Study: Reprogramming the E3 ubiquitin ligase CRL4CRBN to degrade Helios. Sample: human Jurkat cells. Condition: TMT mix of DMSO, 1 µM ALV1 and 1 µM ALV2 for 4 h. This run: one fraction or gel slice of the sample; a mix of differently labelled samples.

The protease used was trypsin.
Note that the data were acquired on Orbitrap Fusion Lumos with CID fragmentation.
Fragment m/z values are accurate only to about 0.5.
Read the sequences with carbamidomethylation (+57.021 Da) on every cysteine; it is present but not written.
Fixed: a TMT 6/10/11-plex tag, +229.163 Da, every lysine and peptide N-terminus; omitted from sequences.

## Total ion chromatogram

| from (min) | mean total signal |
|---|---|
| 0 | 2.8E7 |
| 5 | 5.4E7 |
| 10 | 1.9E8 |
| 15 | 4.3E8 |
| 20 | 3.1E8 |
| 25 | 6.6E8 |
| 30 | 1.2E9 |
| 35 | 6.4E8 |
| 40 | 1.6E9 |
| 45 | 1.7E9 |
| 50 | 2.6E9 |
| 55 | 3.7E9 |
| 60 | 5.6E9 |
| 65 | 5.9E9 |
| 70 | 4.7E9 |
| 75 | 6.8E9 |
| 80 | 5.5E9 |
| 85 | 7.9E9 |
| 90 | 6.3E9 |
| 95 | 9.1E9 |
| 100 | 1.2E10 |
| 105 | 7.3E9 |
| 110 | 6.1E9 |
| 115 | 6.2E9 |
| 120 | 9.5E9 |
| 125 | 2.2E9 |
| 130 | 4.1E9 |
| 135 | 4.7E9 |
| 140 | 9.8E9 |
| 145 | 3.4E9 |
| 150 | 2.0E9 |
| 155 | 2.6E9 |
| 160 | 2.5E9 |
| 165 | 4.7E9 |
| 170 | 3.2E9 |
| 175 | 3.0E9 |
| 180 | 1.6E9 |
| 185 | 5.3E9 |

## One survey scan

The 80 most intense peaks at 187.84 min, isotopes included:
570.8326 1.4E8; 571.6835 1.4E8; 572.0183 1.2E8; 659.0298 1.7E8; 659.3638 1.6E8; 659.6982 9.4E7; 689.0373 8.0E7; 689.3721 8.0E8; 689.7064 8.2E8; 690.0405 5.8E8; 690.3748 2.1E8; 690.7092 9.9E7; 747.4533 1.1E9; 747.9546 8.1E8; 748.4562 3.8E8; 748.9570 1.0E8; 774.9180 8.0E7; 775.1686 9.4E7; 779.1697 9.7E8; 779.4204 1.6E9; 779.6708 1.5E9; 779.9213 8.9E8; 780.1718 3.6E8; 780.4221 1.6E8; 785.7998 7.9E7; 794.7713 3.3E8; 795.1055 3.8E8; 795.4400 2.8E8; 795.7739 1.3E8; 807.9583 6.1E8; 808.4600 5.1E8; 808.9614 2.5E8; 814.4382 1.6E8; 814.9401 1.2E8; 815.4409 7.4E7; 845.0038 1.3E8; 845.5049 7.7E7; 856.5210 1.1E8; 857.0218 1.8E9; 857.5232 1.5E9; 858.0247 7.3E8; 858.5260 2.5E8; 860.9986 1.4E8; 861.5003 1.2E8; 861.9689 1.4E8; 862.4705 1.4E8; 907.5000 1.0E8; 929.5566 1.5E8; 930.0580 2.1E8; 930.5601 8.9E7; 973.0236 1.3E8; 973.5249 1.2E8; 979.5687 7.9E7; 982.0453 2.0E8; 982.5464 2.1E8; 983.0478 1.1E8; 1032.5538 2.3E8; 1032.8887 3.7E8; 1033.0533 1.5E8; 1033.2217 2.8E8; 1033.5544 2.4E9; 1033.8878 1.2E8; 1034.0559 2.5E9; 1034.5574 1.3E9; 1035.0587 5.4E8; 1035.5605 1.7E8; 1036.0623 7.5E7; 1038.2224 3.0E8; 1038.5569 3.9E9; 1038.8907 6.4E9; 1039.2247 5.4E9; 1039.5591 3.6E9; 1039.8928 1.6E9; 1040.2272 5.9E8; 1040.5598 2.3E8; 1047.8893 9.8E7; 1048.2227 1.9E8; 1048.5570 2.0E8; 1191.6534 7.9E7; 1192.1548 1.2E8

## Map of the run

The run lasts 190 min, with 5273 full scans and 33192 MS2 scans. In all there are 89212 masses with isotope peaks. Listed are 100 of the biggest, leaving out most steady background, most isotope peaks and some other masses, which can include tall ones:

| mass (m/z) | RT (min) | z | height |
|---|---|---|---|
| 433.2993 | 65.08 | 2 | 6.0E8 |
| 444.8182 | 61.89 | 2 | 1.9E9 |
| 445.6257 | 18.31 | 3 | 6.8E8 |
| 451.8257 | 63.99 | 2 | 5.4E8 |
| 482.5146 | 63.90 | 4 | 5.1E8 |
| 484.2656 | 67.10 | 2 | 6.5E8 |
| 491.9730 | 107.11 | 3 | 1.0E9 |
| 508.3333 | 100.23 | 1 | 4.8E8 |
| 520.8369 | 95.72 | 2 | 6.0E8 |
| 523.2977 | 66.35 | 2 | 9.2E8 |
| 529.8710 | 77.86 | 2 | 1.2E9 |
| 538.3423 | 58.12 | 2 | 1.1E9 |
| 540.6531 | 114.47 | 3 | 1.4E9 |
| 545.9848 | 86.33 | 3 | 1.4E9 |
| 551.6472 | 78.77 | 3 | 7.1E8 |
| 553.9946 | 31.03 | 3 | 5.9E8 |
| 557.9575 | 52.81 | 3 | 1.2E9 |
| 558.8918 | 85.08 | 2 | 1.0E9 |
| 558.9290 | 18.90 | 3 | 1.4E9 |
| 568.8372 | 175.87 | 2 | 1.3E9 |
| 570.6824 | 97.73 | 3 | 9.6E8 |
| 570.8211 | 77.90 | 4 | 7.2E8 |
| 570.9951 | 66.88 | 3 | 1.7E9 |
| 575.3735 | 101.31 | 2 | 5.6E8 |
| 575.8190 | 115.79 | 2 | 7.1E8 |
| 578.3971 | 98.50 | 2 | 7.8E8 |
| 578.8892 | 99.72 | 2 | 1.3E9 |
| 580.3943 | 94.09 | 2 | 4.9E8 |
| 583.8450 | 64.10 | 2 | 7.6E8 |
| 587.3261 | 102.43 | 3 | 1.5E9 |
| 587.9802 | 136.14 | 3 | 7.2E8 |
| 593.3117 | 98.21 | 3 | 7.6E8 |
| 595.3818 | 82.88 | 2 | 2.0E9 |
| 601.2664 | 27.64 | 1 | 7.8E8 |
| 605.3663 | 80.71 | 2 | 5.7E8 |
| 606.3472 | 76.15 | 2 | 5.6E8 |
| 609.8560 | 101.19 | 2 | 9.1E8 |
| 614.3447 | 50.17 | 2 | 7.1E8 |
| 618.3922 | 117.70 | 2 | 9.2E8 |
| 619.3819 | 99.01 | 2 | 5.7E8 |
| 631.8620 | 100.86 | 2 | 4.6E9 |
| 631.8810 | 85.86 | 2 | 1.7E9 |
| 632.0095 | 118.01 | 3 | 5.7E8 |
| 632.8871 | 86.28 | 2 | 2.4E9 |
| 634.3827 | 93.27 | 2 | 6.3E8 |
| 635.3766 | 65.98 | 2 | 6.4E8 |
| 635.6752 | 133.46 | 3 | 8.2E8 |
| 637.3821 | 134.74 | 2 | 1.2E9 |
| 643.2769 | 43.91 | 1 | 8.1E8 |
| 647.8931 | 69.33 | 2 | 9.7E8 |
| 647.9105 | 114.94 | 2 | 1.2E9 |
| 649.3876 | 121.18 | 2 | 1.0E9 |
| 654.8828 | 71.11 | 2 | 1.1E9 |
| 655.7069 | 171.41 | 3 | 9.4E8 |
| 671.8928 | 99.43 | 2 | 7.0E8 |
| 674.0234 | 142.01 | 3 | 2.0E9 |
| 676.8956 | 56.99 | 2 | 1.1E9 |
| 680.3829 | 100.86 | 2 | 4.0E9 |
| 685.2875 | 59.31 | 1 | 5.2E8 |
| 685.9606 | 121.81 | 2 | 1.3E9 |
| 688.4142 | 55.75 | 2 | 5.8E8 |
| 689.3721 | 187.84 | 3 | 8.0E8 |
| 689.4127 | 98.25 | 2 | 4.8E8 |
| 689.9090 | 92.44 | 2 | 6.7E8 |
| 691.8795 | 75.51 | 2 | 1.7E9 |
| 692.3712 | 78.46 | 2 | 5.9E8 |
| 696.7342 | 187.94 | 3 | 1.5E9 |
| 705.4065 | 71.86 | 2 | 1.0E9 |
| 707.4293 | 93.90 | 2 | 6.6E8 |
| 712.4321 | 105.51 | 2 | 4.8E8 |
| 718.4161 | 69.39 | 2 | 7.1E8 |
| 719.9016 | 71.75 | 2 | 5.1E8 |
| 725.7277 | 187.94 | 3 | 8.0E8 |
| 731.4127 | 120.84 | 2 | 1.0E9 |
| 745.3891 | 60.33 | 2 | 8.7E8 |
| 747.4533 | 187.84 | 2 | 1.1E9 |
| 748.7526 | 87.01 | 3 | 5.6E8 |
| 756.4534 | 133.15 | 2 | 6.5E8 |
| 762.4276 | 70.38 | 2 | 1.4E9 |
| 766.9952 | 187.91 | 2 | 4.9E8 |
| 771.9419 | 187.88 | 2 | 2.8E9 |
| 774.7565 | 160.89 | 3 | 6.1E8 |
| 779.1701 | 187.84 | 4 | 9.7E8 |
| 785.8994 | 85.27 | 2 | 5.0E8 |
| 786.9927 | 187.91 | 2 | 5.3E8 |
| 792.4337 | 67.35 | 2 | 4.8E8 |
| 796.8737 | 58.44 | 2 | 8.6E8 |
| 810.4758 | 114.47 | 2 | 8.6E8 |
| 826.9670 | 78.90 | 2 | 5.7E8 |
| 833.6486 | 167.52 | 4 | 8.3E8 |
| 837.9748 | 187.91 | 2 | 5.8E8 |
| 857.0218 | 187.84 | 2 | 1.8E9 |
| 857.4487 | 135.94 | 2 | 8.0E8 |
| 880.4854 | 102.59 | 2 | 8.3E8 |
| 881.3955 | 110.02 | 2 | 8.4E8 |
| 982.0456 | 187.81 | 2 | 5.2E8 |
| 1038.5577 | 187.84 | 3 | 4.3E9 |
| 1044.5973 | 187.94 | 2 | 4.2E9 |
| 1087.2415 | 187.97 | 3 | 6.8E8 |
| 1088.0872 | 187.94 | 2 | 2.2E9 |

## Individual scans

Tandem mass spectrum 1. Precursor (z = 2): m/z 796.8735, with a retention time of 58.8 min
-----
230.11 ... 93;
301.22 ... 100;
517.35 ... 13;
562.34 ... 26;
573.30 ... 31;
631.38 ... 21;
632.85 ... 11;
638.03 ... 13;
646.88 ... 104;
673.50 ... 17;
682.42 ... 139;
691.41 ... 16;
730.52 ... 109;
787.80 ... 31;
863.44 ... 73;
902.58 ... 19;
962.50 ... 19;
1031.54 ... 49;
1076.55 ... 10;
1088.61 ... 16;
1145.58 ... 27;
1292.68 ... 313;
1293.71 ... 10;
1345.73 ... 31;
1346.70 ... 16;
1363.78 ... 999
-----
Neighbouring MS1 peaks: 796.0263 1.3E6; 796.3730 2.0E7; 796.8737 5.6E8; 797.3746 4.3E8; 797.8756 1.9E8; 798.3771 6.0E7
Peak identities: 230.11: y2, 301.22: y3, 517.35: b3, 562.34: y6, 631.38: b4, 691.41: y7, 730.52: b5, 787.80: precursor-H2O++, 863.44: y9, 902.58: b7, 962.50: y10, 1031.54: b8, 1076.55: y11, 1088.61: b9, 1145.58: b10, 1292.68: b11, 1293.71: b11 13C, 1345.73: b12-H2O, 1363.78: b12
Best match: DATNVGDEGGFAPN
Certainty: confident
Next best: none in contention
Protein: Alpha-enolase (ENO1, P06733) (or a close relative)

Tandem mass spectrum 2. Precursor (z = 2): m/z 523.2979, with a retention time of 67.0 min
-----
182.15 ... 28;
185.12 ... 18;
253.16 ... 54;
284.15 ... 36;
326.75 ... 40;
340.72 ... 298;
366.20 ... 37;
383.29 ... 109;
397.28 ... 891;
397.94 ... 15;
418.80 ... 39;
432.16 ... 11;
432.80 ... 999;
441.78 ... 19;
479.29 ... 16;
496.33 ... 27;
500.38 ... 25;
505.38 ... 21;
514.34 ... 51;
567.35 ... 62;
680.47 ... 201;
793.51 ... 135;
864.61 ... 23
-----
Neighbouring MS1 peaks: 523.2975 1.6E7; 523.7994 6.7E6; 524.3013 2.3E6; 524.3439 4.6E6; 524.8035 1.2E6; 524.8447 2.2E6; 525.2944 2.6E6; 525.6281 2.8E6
Peak identities: 182.15: y1, 253.16: y2, 340.72: b4++, 366.20: y3, 397.28: b5++, 432.80: b6++, 496.33: b2, 514.34: precursor-H2O++, 567.35: b3, 680.47: b4, 793.51: b5, 864.61: b6
Best match: EHALLAY
Certainty: confident
Next best: none in contention
Protein: Elongation factor 1-alpha 1 (EEF1A1, P68104) (or a close relative)

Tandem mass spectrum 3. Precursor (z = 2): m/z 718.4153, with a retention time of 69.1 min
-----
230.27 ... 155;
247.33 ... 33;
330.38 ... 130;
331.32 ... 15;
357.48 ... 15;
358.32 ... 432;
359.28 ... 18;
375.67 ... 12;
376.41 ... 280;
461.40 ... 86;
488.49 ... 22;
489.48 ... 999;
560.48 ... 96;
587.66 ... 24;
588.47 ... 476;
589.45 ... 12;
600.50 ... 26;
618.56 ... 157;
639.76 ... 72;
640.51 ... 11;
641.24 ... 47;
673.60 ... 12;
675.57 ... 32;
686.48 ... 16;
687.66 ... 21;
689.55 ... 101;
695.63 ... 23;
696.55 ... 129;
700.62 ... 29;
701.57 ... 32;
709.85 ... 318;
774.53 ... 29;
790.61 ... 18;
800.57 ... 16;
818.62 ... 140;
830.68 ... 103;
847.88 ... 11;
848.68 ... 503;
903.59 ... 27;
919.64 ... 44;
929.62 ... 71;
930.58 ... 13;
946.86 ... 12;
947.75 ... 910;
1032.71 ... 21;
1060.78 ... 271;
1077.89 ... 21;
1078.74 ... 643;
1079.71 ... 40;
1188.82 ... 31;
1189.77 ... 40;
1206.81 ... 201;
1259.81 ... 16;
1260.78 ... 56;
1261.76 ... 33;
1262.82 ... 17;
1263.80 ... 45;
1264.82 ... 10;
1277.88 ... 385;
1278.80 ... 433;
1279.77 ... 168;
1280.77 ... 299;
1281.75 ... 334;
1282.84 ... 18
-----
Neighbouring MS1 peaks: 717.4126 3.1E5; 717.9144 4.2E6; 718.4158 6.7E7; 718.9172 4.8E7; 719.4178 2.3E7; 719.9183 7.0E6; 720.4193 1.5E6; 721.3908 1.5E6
Peak identities: 330.38: a1, 358.32: b1, 359.28: b1 13C, 376.41: y1, 461.40: a2, 489.48: y2, 560.48: a3, 588.47: b3, 589.45: b3 13C, 600.50: y3-H2O, 618.56: y3, 689.55: a4, 700.62: b4-NH3, 701.57: y4-H2O, 709.85: precursor-H2O++, 800.57: b5-H2O, 818.62: b5, 830.68: y5-H2O, 848.68: y5, 919.64: a6, 947.75: y6, 1032.71: a7, 1060.78: b7 or y7-H2O, 1078.74: y7, 1079.71: y7 13C
Best match: QMVETELK
Certainty: confident
Next best: none in contention
Protein: 14-3-3 protein epsilon (YWHAE, P62258)

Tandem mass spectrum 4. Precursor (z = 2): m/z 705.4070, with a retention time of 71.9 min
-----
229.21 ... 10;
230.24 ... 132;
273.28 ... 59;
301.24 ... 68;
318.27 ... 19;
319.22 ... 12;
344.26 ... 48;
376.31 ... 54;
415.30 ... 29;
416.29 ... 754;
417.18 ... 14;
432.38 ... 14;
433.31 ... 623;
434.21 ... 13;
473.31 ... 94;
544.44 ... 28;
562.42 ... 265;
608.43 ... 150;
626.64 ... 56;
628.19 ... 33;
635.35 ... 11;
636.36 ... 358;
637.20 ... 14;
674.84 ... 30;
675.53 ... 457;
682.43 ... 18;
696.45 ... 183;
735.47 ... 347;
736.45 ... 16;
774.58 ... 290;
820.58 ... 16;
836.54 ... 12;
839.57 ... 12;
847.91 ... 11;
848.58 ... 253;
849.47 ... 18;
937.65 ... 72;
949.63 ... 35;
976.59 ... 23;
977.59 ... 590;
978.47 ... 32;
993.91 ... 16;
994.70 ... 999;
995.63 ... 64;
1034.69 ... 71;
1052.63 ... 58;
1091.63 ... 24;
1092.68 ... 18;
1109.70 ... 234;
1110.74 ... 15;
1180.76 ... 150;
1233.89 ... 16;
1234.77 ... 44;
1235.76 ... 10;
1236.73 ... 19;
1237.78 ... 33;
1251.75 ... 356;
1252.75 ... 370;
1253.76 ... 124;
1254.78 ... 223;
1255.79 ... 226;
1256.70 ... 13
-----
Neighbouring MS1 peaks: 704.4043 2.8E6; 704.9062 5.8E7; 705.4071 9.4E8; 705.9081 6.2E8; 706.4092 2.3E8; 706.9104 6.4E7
Peak identities: 273.28: a1, 301.24: b1, 376.31: y1, 415.30: y2-H2O, 416.29: b2, 417.18: b2 13C, 433.31: y2, 434.21: y2 13C, 473.31: b3, 544.44: y3-H2O, 562.42: y3, 608.43: a4, 636.36: b4, 637.20: b4 13C, 675.53: y4, 696.45: precursor-H2O++, 735.47: b5, 736.45: b5 13C, 774.58: y5, 848.58: b6, 849.47: b6 13C, 937.65: y6, 949.63: a7, 976.59: y7-H2O, 977.59: b7, 978.47: b7 13C, 994.70: y7, 995.63: y7 13C, 1034.69: b8, 1091.63: y8-H2O, 1109.70: y8, 1110.74: y8 13C
Best match: ADGYVLEGK
Certainty: confident
Next best: none in contention
Protein: Small ribosomal subunit protein eS8 (RPS8, P62241)

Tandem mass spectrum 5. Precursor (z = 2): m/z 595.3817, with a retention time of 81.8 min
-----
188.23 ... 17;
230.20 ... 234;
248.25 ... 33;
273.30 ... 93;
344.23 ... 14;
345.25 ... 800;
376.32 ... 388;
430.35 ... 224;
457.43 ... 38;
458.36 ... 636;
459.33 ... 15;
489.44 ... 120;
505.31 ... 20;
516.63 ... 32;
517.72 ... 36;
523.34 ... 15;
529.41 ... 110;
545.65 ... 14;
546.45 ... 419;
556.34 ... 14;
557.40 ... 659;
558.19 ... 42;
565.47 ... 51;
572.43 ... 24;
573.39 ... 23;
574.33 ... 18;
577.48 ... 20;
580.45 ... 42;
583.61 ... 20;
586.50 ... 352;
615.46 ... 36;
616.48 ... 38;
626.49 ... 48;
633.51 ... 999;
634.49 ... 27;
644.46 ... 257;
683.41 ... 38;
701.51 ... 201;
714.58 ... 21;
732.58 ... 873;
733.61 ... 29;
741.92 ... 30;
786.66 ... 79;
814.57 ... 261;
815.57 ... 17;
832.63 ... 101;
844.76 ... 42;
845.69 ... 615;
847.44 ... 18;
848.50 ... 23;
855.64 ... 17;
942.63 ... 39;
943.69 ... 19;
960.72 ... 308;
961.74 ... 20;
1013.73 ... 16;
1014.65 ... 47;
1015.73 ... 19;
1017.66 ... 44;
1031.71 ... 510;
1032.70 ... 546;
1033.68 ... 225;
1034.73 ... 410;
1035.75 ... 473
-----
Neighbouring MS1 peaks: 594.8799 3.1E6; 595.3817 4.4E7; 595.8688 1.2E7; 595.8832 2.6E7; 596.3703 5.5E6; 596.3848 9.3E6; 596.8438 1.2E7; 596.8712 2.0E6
Peak identities: 345.25: b1, 376.32: y1, 430.35: a2, 458.36: b2, 459.33: b2 13C, 489.44: y2, 529.41: a3 or y3-NH3, 546.45: y3, 557.40: b3, 586.50: precursor-H2O++, 615.46: y4-H2O, 626.49: b4-H2O, 633.51: y4, 634.49: y4 13C, 644.46: b4, 683.41: b5-H2O, 701.51: b5, 714.58: y5-H2O, 732.58: y5, 733.61: y5 13C, 786.66: a6, 814.57: b6, 815.57: b6 13C, 845.69: y6
Best match: DIVSGLK
Certainty: probable
Next best: DLVSGLK (unlikely)
Protein: Rho GDP-dissociation inhibitor 2 (ARHGDIB, P52566) (or a close relative)

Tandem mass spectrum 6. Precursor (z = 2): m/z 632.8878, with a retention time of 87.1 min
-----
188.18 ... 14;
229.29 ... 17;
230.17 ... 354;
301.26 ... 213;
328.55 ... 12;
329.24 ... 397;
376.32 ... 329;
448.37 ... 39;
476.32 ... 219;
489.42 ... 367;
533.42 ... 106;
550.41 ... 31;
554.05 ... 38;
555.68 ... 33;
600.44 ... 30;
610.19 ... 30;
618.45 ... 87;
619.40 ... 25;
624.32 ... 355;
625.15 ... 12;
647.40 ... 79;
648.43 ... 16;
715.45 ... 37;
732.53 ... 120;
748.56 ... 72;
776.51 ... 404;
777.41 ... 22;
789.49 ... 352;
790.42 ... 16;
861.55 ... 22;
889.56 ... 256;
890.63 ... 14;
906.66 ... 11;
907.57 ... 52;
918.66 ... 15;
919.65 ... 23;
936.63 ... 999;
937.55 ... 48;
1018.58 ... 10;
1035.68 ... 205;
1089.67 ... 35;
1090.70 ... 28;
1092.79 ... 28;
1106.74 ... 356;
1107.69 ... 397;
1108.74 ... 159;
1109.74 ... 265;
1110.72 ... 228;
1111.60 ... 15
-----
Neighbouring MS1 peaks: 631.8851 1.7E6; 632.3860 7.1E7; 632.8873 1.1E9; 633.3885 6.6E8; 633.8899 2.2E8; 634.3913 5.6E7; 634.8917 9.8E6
Peak identities: 301.26: a1, 329.24: b1, 376.32: y1, 448.37: a2, 476.32: b2, 489.42: y2, 533.42: b3, 600.44: y3-H2O, 618.45: y3, 624.32: precursor-H2O++, 647.40: b4, 648.43: b4 13C, 715.45: y4-NH3, 732.53: y4, 748.56: a5, 776.51: b5, 777.41: b5 13C, 789.49: y5, 790.42: y5 13C, 861.55: a6, 889.56: b6, 890.63: b6 13C, 919.65: y6-NH3, 936.63: y6, 937.55: y6 13C
Best match: VFGNEIK
Certainty: confident
Next best: none in contention
Protein: Nucleolin (NCL, P19338)

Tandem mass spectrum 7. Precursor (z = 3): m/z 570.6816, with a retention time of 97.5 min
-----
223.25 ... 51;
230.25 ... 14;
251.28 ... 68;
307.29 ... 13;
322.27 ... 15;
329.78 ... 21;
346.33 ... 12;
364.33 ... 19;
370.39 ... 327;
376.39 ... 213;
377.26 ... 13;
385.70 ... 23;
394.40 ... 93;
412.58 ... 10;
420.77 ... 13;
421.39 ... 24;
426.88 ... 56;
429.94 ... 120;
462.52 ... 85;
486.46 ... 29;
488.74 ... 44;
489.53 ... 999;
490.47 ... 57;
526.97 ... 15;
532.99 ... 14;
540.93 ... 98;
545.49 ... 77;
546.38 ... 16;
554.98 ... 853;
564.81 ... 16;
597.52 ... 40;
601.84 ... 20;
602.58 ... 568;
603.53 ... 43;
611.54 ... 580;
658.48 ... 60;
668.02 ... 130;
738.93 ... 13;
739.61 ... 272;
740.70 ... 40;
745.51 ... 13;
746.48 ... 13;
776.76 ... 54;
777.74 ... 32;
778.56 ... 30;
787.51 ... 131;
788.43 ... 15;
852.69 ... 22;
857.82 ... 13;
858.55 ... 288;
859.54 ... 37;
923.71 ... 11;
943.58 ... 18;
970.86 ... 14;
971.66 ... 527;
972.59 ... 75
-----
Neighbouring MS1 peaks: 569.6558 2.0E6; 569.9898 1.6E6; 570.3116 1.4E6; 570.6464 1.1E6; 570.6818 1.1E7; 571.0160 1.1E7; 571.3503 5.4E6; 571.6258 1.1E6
Peak identities: 370.39: y4++, 376.39: y1, 377.26: y1 13C, 394.40: b6++, 426.88: y5++, 429.94: b7++, 462.52: y6++, 486.46: b8++, 489.53: y2, 490.47: y2 13C, 545.49: b4, 546.38: b4 13C, 554.98: b9++, 602.58: y3, 603.53: y3 13C, 611.54: b10++, 658.48: b5, 668.02: b11++, 739.61: y4, 740.70: y4 13C, 787.51: b6, 788.43: b6 13C, 852.69: y5, 858.55: b7, 859.54: b7 13C, 923.71: y6, 971.66: b8, 972.59: b8 13C
Best match: GSGNLEAIHIIK
Certainty: confident
Next best: none in contention
Protein: T-complex protein 1 subunit beta (CCT2, P78371)

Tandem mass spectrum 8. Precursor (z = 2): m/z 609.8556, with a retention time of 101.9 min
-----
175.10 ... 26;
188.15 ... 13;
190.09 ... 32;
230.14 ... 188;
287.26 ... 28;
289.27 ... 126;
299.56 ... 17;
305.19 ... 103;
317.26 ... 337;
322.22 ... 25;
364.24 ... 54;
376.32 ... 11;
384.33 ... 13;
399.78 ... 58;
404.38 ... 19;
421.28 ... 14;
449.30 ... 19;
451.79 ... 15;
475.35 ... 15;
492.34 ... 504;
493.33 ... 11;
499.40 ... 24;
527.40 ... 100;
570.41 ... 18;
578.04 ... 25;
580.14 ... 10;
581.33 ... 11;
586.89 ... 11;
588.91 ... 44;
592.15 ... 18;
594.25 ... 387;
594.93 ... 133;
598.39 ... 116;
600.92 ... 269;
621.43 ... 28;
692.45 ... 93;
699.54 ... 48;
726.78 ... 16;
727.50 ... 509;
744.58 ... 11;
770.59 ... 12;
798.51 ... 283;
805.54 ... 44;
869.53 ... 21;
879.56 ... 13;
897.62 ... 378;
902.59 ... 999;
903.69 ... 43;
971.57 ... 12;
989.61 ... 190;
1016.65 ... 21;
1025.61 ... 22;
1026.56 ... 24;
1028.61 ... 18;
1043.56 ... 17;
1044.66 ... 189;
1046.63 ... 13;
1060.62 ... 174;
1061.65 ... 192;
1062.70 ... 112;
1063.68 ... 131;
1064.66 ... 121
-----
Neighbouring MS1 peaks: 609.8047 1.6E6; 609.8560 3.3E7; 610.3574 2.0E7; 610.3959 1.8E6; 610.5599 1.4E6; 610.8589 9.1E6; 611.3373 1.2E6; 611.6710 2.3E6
Peak identities: 175.10: y1, 289.27: a1, 305.19: y2-NH3, 317.26: b1, 322.22: y2, 421.28: y3, 492.34: y4, 493.33: y4 13C, 499.40: a3, 527.40: b3, 598.39: b4, 600.92: precursor-H2O++, 621.43: y5, 692.45: y6, 699.54: a5, 727.50: b5, 798.51: b6, 805.54: y7, 869.53: a7, 897.62: b7, 902.59: y8, 903.69: y8 13C, 1016.65: a8, 1026.56: b8-H2O, 1044.66: b8
Best match: SPIAEAVFR
Certainty: confident
Next best: none in contention
Protein: Low molecular weight phosphotyrosine protein phosphatase (ACP1, P24666)

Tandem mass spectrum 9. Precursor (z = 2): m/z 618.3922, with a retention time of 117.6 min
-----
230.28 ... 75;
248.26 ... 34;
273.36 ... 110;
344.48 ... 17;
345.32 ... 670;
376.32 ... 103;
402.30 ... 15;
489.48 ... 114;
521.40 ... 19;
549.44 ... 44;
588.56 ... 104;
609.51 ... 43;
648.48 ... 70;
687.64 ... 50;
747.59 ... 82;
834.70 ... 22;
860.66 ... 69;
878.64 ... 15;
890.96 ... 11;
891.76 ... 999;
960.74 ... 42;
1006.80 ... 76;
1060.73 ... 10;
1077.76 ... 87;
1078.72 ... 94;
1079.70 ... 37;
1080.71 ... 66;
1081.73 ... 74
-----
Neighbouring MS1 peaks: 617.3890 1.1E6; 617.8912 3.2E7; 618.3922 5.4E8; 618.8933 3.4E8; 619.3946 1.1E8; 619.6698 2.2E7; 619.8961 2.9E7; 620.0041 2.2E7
Peak identities: 345.32: b1, 376.32: y1, 402.30: b2, 609.51: precursor-H2O++, 834.70: y5, 860.66: b6, 891.76: y6
Best match: DGVVLFK
Certainty: possible
Next best: none in contention
Protein: Protein disulfide-isomerase (P4HB, P07237), if the peptide is right

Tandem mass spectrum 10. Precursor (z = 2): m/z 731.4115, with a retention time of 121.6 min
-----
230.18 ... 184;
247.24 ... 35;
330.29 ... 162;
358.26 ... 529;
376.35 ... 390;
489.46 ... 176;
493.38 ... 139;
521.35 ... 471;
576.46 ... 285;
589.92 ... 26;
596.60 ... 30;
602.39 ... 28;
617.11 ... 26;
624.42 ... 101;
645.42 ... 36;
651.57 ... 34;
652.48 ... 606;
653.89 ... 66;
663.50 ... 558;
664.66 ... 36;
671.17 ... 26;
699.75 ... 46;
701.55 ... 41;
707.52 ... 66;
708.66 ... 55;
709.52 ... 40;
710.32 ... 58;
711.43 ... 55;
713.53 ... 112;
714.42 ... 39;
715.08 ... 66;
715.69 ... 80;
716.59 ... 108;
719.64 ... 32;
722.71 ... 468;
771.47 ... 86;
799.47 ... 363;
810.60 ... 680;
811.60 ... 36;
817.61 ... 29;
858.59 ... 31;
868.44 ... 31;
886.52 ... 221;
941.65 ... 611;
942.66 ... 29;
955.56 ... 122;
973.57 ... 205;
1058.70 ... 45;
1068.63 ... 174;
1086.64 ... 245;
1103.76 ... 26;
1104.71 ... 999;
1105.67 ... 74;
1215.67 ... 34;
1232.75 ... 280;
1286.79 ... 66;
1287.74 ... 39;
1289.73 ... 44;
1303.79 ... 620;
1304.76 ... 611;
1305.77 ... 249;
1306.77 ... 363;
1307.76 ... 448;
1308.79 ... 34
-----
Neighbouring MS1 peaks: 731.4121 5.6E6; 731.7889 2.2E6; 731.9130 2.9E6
Peak identities: 330.29: a1, 358.26: b1, 376.35: y1, 489.46: y2, 493.38: a2, 521.35: b2, 576.46: y3, 624.42: a3, 645.42: y4-H2O, 652.48: b3, 663.50: y4, 664.66: y4 13C, 722.71: precursor-H2O++, 771.47: a4, 799.47: b4, 810.60: y5, 811.60: y5 13C, 858.59: a5, 868.44: b5-H2O, 886.52: b5, 941.65: y6, 942.66: y6 13C, 955.56: b6-H2O, 973.57: b6, 1058.70: a7, 1068.63: b7-H2O, 1086.64: b7, 1104.71: y7, 1105.67: y7 13C
Best match: QYMFSSLK
Certainty: confident
Next best: none in contention
Protein: X-ray repair cross-complementing protein 5 (XRCC5, P13010)

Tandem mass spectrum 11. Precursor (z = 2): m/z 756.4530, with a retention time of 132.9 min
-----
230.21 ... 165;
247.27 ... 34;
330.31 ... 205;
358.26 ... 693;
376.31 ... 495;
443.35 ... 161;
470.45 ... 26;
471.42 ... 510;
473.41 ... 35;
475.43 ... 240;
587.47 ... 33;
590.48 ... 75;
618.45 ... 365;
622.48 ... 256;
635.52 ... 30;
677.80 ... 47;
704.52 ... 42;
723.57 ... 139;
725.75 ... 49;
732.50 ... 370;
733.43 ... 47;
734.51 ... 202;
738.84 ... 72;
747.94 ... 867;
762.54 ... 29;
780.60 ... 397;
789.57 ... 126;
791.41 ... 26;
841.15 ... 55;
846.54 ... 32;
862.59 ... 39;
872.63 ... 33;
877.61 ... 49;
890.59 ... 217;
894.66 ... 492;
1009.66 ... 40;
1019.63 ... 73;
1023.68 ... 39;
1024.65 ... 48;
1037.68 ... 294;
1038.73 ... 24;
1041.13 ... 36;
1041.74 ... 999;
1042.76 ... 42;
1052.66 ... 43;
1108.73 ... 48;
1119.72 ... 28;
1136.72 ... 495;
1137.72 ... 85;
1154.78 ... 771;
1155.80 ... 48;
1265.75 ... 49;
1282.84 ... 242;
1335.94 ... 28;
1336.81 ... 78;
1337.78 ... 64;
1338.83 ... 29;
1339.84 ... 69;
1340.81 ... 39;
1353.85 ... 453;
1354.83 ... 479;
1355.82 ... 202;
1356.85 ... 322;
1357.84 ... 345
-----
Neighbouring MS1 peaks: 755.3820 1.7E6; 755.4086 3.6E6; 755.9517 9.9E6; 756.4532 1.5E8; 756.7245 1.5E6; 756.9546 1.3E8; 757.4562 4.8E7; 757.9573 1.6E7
Peak identities: 330.31: a1, 358.26: b1, 376.31: y1, 443.35: a2, 471.42: b2, 475.43: y2, 590.48: a3, 618.45: b3, 622.48: y3, 704.52: a4, 723.57: y4, 732.50: b4, 733.43: b4 13C, 747.94: precursor-H2O++, 762.54: y5-H2O, 780.60: y5, 789.57: b5, 862.59: a6, 872.63: b6-H2O, 877.61: y6-NH3, 890.59: b6, 894.66: y6, 1009.66: a7, 1019.63: b7-H2O, 1023.68: y7-H2O, 1024.65: y7-NH3, 1037.68: b7, 1038.73: b7 13C, 1041.74: y7, 1042.76: y7 13C, 1108.73: a8, 1119.72: b8-NH3, 1136.72: b8, 1154.78: y8, 1155.80: y8 13C
Best match: QIFNGTFVK
Certainty: confident
Next best: none in contention
Protein: Large ribosomal subunit protein uL30 (RPL7, P18124)

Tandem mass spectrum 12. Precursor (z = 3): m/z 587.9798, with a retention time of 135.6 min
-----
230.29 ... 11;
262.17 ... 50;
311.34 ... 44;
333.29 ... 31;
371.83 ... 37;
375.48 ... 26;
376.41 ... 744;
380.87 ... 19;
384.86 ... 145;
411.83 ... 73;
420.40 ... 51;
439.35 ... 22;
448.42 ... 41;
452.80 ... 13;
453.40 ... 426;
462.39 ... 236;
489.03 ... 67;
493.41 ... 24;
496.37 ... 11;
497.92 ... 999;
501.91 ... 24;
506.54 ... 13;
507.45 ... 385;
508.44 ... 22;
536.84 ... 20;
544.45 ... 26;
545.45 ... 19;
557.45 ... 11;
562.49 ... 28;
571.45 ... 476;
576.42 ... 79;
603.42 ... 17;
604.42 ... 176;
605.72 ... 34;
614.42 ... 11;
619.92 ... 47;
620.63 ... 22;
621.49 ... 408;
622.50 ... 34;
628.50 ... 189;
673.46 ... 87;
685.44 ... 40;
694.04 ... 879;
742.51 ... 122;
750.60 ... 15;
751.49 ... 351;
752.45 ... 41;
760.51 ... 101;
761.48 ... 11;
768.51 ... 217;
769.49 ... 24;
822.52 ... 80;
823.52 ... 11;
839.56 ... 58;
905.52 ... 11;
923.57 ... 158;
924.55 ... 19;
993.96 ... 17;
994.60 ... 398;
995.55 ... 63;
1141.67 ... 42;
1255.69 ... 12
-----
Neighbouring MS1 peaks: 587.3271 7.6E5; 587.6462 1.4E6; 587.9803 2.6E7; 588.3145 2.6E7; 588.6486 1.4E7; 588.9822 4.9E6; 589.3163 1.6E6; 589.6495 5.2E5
Peak identities: 311.34: y3++, 371.83: b5-H2O++, 376.41: y1, 384.86: y4++, 420.40: y5++, 453.40: b6-H2O++, 462.39: b6++, 489.03: b7-H2O++, 497.92: b7++, 501.91: y6++, 507.45: y2, 508.44: y2 13C, 544.45: b3, 562.49: b8-H2O++, 571.45: b8++, 604.42: y3-NH3, 621.49: y3, 622.50: y3 13C, 628.50: b9++, 673.46: b4, 694.04: b10++, 742.51: b5-H2O, 751.49: y4-NH3, 752.45: y4-NH3 13C, 760.51: b5, 761.48: b5 13C, 768.51: y4, 769.49: y4 13C, 822.52: y5-NH3, 823.52: y5-NH3 13C, 839.56: y5, 923.57: b6, 924.55: b6 13C, 994.60: b7, 995.55: b7 13C, 1141.67: b8, 1255.69: b9
Best match: NSLESYAFNMK
Certainty: confident
Next best: none in contention
Protein: Heat shock cognate 71 kDa protein (HSPA8, P11142)

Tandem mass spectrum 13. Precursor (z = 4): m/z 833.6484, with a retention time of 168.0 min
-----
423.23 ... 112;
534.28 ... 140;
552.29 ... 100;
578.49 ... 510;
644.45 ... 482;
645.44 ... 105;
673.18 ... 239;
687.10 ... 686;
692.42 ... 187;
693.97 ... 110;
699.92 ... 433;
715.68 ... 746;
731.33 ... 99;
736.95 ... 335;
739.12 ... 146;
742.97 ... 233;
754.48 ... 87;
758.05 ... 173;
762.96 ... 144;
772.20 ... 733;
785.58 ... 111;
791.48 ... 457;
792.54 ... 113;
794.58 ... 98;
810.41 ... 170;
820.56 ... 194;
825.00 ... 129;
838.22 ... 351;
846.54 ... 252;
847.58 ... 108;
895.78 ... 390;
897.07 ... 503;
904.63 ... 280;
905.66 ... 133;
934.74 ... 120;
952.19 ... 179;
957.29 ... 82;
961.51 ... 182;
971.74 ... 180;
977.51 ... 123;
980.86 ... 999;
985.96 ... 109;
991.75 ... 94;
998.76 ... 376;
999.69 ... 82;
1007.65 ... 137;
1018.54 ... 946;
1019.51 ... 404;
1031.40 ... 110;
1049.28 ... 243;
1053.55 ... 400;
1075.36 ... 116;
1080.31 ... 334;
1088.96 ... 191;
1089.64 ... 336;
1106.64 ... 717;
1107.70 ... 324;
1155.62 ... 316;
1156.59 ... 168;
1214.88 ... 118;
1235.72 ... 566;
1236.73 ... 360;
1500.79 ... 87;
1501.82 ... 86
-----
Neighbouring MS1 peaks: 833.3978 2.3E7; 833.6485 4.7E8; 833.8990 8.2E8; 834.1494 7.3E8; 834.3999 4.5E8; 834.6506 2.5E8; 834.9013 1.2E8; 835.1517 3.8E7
Peak identities: 578.49: y10++, 644.45: y5, 645.44: y5 13C, 687.10: b9++, 692.42: b3, 699.92: y19+++, 715.68: b10++, 739.12: y13++, 742.97: y20+++, 772.20: b11++ or b18+++, 791.48: b4, 792.54: b4 13C, 810.41: y22+++, 838.22: y15++, 846.54: y7, 847.58: y7 13C, 895.78: y16++, 897.07: b22+++, 904.63: b5, 905.66: b5 13C, 934.74: b23+++, 952.19: y17++, 957.29: b15++, 961.51: y8, 977.51: b24+++, 980.86: y18++, 985.96: y26+++, 991.75: b6, 998.76: b16-H2O++, 1007.65: b16++, 1018.54: y9, 1019.51: y9 13C, 1049.28: y19++, 1053.55: b26+++, 1080.31: b17-H2O++, 1088.96: b17++, 1106.64: b7, 1107.70: b7 13C, 1155.62: y10, 1156.59: y10 13C, 1214.88: y22++, 1235.72: b8, 1236.73: b8 13C
Best match: FWEVISDEHGIDPTGTYHGDSDLQLDR
Certainty: confident
Next best: none in contention
Protein: Tubulin beta chain (TUBB, P07437)

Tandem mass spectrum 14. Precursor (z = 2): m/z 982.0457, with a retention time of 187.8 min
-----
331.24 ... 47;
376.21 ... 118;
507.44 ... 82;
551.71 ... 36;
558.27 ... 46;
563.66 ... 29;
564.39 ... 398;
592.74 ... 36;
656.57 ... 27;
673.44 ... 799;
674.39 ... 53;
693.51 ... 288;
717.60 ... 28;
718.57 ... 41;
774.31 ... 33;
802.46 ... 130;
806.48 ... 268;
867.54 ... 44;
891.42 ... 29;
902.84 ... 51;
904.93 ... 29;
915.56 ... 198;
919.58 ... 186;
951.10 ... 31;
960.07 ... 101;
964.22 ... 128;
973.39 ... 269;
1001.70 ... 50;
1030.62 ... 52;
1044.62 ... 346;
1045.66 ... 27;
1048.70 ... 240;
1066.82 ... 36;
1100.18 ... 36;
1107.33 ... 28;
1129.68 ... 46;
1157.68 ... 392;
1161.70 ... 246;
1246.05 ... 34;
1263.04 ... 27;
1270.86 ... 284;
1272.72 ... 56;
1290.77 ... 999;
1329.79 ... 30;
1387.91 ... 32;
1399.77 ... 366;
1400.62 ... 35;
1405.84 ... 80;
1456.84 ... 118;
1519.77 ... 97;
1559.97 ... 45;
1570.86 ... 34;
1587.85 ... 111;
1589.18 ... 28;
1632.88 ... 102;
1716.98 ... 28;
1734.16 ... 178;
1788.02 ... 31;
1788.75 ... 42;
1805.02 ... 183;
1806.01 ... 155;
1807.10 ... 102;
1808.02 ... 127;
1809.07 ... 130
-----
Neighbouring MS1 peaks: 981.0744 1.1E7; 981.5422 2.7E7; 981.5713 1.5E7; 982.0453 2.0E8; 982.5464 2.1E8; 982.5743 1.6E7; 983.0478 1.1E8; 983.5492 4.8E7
Peak identities: 331.24: b1, 376.21: y1, 507.44: y2, 558.27: b3, 564.39: y3, 673.44: b4, 674.39: b4 13C, 693.51: y4, 802.46: b5, 806.48: y5, 915.56: b6, 919.58: y6, 973.39: precursor-H2O++, 1030.62: y7-H2O, 1044.62: b7, 1045.66: b7 13C, 1048.70: y7, 1129.68: a8, 1157.68: b8, 1161.70: y8, 1270.86: b9, 1272.72: y9-H2O, 1290.77: y9, 1387.91: y10-H2O, 1399.77: b10, 1400.62: b10 13C, 1405.84: y10, 1456.84: b11, 1519.77: y11, 1570.86: b12-NH3, 1587.85: b12, 1632.88: y12
Best match: TLNDELEIIEGMK
Certainty: confident
Next best: none in contention
Protein: 60 kDa heat shock protein, mitochondrial (HSPD1, P10809)

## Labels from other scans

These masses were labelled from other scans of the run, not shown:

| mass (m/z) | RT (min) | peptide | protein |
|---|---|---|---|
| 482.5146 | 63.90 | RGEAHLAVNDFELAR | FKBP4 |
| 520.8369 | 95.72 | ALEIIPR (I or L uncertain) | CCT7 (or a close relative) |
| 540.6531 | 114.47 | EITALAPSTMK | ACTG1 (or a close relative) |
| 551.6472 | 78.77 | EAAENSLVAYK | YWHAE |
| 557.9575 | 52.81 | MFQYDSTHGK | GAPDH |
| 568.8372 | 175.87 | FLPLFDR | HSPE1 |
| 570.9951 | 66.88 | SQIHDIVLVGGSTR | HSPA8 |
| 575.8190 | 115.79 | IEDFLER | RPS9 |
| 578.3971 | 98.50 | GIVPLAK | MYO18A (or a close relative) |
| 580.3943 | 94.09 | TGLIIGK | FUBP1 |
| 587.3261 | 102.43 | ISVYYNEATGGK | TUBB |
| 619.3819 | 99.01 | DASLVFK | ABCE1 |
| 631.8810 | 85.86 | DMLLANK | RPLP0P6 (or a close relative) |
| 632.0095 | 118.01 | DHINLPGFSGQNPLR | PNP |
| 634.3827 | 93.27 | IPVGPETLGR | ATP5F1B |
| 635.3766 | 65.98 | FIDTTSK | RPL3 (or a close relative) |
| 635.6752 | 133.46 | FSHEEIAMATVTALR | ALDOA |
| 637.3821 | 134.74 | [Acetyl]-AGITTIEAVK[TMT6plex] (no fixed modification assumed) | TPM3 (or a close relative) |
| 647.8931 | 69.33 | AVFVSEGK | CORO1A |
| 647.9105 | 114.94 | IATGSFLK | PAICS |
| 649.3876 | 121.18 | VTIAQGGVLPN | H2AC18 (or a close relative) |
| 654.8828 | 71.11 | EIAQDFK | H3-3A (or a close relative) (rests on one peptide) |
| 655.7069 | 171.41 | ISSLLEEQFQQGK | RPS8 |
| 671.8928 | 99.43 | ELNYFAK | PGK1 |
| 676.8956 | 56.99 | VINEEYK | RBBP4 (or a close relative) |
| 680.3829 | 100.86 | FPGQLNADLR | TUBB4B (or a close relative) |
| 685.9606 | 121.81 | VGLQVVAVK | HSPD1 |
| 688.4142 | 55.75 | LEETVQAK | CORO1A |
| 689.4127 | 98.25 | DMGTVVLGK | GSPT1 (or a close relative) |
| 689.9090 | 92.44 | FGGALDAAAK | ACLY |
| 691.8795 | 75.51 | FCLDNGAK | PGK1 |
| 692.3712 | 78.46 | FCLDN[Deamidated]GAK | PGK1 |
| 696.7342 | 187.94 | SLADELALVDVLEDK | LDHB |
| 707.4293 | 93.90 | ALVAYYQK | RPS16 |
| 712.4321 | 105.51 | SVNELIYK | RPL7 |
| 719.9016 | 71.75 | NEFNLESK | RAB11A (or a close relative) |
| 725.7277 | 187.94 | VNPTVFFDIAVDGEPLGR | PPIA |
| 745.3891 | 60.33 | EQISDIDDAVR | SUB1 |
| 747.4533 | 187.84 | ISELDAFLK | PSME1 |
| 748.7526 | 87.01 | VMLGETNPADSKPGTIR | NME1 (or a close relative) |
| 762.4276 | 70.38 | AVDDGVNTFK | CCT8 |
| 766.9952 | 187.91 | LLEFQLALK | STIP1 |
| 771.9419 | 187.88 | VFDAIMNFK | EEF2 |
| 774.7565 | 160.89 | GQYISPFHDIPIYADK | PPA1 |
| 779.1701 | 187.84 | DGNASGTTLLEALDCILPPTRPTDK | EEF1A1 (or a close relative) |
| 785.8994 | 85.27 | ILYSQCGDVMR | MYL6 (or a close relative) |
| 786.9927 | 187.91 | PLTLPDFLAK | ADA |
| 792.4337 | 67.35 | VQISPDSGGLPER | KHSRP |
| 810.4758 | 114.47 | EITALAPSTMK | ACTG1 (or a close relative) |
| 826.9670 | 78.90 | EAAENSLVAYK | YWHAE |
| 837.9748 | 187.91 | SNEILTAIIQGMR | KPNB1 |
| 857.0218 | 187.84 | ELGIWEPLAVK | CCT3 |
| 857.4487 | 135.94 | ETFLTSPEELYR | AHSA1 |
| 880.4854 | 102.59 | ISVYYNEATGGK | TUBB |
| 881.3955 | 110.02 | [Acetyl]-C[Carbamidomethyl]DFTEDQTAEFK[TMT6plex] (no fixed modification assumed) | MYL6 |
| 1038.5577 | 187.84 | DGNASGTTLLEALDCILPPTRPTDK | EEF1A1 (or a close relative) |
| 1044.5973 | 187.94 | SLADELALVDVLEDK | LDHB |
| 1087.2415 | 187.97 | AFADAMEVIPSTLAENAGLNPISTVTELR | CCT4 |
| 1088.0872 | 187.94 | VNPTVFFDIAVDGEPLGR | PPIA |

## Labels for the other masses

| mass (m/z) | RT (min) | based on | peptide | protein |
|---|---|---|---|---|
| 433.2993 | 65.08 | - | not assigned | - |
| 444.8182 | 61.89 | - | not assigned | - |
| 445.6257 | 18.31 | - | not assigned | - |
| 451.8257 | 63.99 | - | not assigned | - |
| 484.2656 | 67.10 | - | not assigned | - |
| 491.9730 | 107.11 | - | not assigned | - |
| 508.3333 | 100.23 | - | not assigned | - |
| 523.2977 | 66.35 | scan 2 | EHALLAY | EEF1A1 (or a close relative) |
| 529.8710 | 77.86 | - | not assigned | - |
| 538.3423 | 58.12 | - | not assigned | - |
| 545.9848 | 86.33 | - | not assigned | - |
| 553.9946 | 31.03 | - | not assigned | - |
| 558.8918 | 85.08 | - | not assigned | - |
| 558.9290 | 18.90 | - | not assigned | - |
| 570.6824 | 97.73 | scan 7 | GSGNLEAIHIIK | CCT2 |
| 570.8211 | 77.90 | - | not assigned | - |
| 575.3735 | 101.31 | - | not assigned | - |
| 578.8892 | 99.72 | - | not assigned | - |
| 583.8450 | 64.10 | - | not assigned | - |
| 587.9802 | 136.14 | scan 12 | NSLESYAFNMK | HSPA8 |
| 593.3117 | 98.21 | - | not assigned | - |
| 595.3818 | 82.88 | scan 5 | DIVSGLK | ARHGDIB (or a close relative) |
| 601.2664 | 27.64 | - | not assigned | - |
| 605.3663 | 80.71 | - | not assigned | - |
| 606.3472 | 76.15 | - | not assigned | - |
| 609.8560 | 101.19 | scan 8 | SPIAEAVFR | ACP1 |
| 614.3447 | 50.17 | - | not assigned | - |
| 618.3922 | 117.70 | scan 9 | DGVVLFK (uncertain) | P4HB, if the peptide is right |
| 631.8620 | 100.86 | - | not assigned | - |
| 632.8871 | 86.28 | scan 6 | VFGNEIK | NCL |
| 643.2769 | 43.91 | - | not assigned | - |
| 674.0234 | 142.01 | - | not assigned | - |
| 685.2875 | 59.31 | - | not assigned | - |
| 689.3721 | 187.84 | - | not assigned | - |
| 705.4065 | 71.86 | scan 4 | ADGYVLEGK | RPS8 |
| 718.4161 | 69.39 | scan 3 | QMVETELK | YWHAE |
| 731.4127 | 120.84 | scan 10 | QYMFSSLK | XRCC5 |
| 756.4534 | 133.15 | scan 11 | QIFNGTFVK | RPL7 |
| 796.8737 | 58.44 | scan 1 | DATNVGDEGGFAPN | ENO1 (or a close relative) |
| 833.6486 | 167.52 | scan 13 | FWEVISDEHGIDPTGTYHGDSDLQLDR | TUBB |
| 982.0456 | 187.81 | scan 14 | TLNDELEIIEGMK | HSPD1 |

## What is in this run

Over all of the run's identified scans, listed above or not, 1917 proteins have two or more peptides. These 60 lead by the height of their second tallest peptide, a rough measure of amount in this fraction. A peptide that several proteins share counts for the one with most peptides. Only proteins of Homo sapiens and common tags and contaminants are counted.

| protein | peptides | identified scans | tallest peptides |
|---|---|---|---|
| Actin, cytoplasmic 2 (ACTG1, P63261) | 22 | 89 | 2.5E9 1.4E9 1.1E8 |
| Small ribosomal subunit protein eS8 (RPS8, P62241) | 5 | 11 | 1.0E9 9.4E8 4.7E7 |
| Elongation factor 1-alpha 1 (EEF1A1, P68104) (or a close relative) | 16 | 26 | 4.3E9 9.2E8 6.6E8 |
| Glyceraldehyde-3-phosphate dehydrogenase (GAPDH, P04406) | 17 | 50 | 1.2E9 8.6E8 1.2E8 |
| Tubulin beta chain (TUBB, P07437) | 2 | 22 | 1.5E9 8.3E8 |
| Heat shock cognate 71 kDa protein (HSPA8, P11142) | 28 | 93 | 1.7E9 7.2E8 2.5E8 |
| 14-3-3 protein epsilon (YWHAE, P62258) | 10 | 35 | 7.1E8 7.1E8 1.8E8 |
| Phosphoglycerate kinase 1 (PGK1, P00558) | 14 | 26 | 1.7E9 7.0E8 2.4E8 |
| Importin subunit beta-1 (KPNB1, Q14974) | 5 | 14 | 9.6E8 5.8E8 1.6E8 |
| Coronin-1A (CORO1A, P31146) | 7 | 11 | 9.7E8 5.8E8 1.6E8 |
| Nucleoside diphosphate kinase A (NME1, P15531) | 9 | 36 | 2.0E9 5.6E8 3.6E8 |
| 60 kDa heat shock protein, mitochondrial (HSPD1, P10809) | 9 | 41 | 1.3E9 5.2E8 3.2E8 |
| T-complex protein 1 subunit theta (CCT8, P50990) | 13 | 43 | 1.4E9 5.1E8 1.1E8 |
| Myosin light polypeptide 6 (MYL6, P60660) | 2 | 17 | 8.4E8 5.0E8 |
| Large ribosomal subunit protein uL30 (RPL7, P18124) | 3 | 8 | 6.5E8 4.8E8 4.6E6 |
| T-complex protein 1 subunit beta (CCT2, P78371) | 10 | 20 | 9.6E8 4.5E8 9.6E7 |
| T-complex protein 1 subunit zeta (CCT6A, P40227) | 10 | 28 | 4.4E8 4.0E8 2.7E8 |
| Small ribosomal subunit protein uS9 (RPS16, P62249) | 3 | 5 | 6.6E8 4.0E8 3.4E7 |
| Myosin-9 (MYH9, P35579) | 19 | 46 | 5.3E8 3.9E8 3.1E8 |
| Far upstream element-binding protein 1 (FUBP1, Q96AE4) | 9 | 11 | 4.9E8 3.8E8 5.4E6 |
| X-ray repair cross-complementing protein 5 (XRCC5, P13010) | 10 | 26 | 1.0E9 3.5E8 4.5E7 |
| Calreticulin (CALR, P27797) | 12 | 16 | 2.4E9 3.4E8 1.2E8 |
| Elongation factor 1-gamma (EEF1G, P26641) | 10 | 51 | 4.0E8 3.3E8 5.0E7 |
| Non-POU domain-containing octamer-binding protein (NONO, Q15233) | 7 | 10 | 4.5E8 3.3E8 1.3E7 |
| Tubulin alpha-1A chain (TUBA1A, Q71U36) (or a close relative) | 17 | 31 | 2.2E9 3.2E8 1.3E8 |
| 14-3-3 protein theta (YWHAQ, P27348) | 6 | 39 | 3.6E8 3.0E8 4.0E7 |
| T-complex protein 1 subunit gamma (CCT3, P49368) | 7 | 16 | 1.8E9 3.0E8 4.6E7 |
| Tubulin beta-4B chain (TUBB4B, P68371) | 32 | 71 | 4.0E9 2.8E8 1.6E8 |
| Annexin A6 (ANXA6, P08133) | 13 | 32 | 4.1E8 2.5E8 2.2E8 |
| Proliferation-associated protein 2G4 (PA2G4, Q9UQ80) | 9 | 18 | 4.1E8 2.4E8 1.5E7 |
| Inosine-5'-monophosphate dehydrogenase 2 (IMPDH2, P12268) | 4 | 12 | 4.2E8 2.4E8 9.1E5 |
| Peroxiredoxin-6 (PRDX6, P30041) | 6 | 10 | 4.4E8 2.4E8 2.0E7 |
| Peptidyl-prolyl cis-trans isomerase FKBP4 (FKBP4, Q02790) | 7 | 9 | 5.1E8 2.3E8 2.0E6 |
| Ubiquitin-like modifier-activating enzyme 1 (UBA1, P22314) | 10 | 18 | 2.4E8 2.2E8 1.6E8 |
| Spectrin alpha chain, non-erythrocytic 1 (SPTAN1, Q13813) | 21 | 27 | 4.1E8 2.1E8 1.5E8 |
| Talin-1 (TLN1, Q9Y490) | 11 | 16 | 2.8E8 2.1E8 8.5E7 |
| Serine/threonine-protein kinase PAK 2 (PAK2, Q13177) | 4 | 10 | 3.1E8 2.1E8 8.6E6 |
| DNA replication licensing factor MCM3 (MCM3, P25205) | 5 | 8 | 3.2E8 2.1E8 4.5E6 |
| Moesin (MSN, P26038) | 13 | 86 | 2.3E8 2.0E8 1.3E8 |
| DNA topoisomerase 2-alpha (TOP2A, P11388) | 6 | 17 | 2.3E8 2.0E8 3.9E7 |
| Ribonuclease inhibitor (RNH1, P13489) | 6 | 8 | 2.7E8 2.0E8 2.3E7 |
| Spectrin beta chain, non-erythrocytic 1 (SPTBN1, Q01082) | 22 | 36 | 4.2E8 1.9E8 1.5E8 |
| Heterogeneous nuclear ribonucleoprotein U (HNRNPU, Q00839) | 10 | 20 | 2.8E8 1.9E8 9.4E7 |
| Far upstream element-binding protein 2 (KHSRP, Q92945) | 8 | 16 | 4.8E8 1.9E8 4.2E7 |
| Large ribosomal subunit protein eL6 (RPL6, Q02878) | 6 | 10 | 6.9E8 1.9E8 1.0E7 |
| L-lactate dehydrogenase B chain (LDHB, P07195) | 8 | 23 | 4.2E9 1.8E8 2.4E7 |
| Large ribosomal subunit protein P2 (RPLP2, P05387) | 8 | 15 | 4.6E8 1.8E8 1.9E7 |
| Albumin (ALB, P02769, Bos taurus), a common contaminant | 7 | 11 | 2.3E8 1.8E8 1.2E7 |
| Exportin-2 (CSE1L, P55060) | 7 | 14 | 1.8E8 1.7E8 9.8E7 |
| 10 kDa heat shock protein, mitochondrial (HSPE1, P61604) | 6 | 10 | 1.3E9 1.7E8 1.9E7 |
| FACT complex subunit SSRP1 (SSRP1, Q08945) | 5 | 9 | 2.4E8 1.7E8 1.4E7 |
| Staphylococcal nuclease domain-containing protein 1 (SND1, Q7KZF4) | 6 | 8 | 2.4E8 1.7E8 5.3E6 |
| Large ribosomal subunit protein uL3 (RPL3, P39023) | 7 | 8 | 6.4E8 1.6E8 4.3E6 |
| ATP synthase F(1) complex subunit alpha, mitochondrial (ATP5F1A, P25705) | 5 | 7 | 3.8E8 1.6E8 1.2E8 |
| DNA replication licensing factor MCM5 (MCM5, P33992) | 4 | 9 | 3.2E8 1.5E8 7.6E7 |
| Exosome RNA helicase MTR4 (MTREX, P42285) | 6 | 6 | 1.6E8 1.5E8 1.3E8 |
| Nuclear autoantigenic sperm protein (NASP, P49321) | 12 | 41 | 4.1E8 1.4E8 4.1E7 |
| Annexin A1 (ANXA1, P04083) | 6 | 10 | 2.1E8 1.4E8 9.4E6 |
| NHP2-like protein 1 (SNU13, P55769) | 4 | 9 | 4.7E8 1.4E8 2.3E7 |
| Ribosomal L1 domain-containing protein 1 (RSL1D1, O76021) | 6 | 7 | 1.5E8 1.4E8 6.5E7 |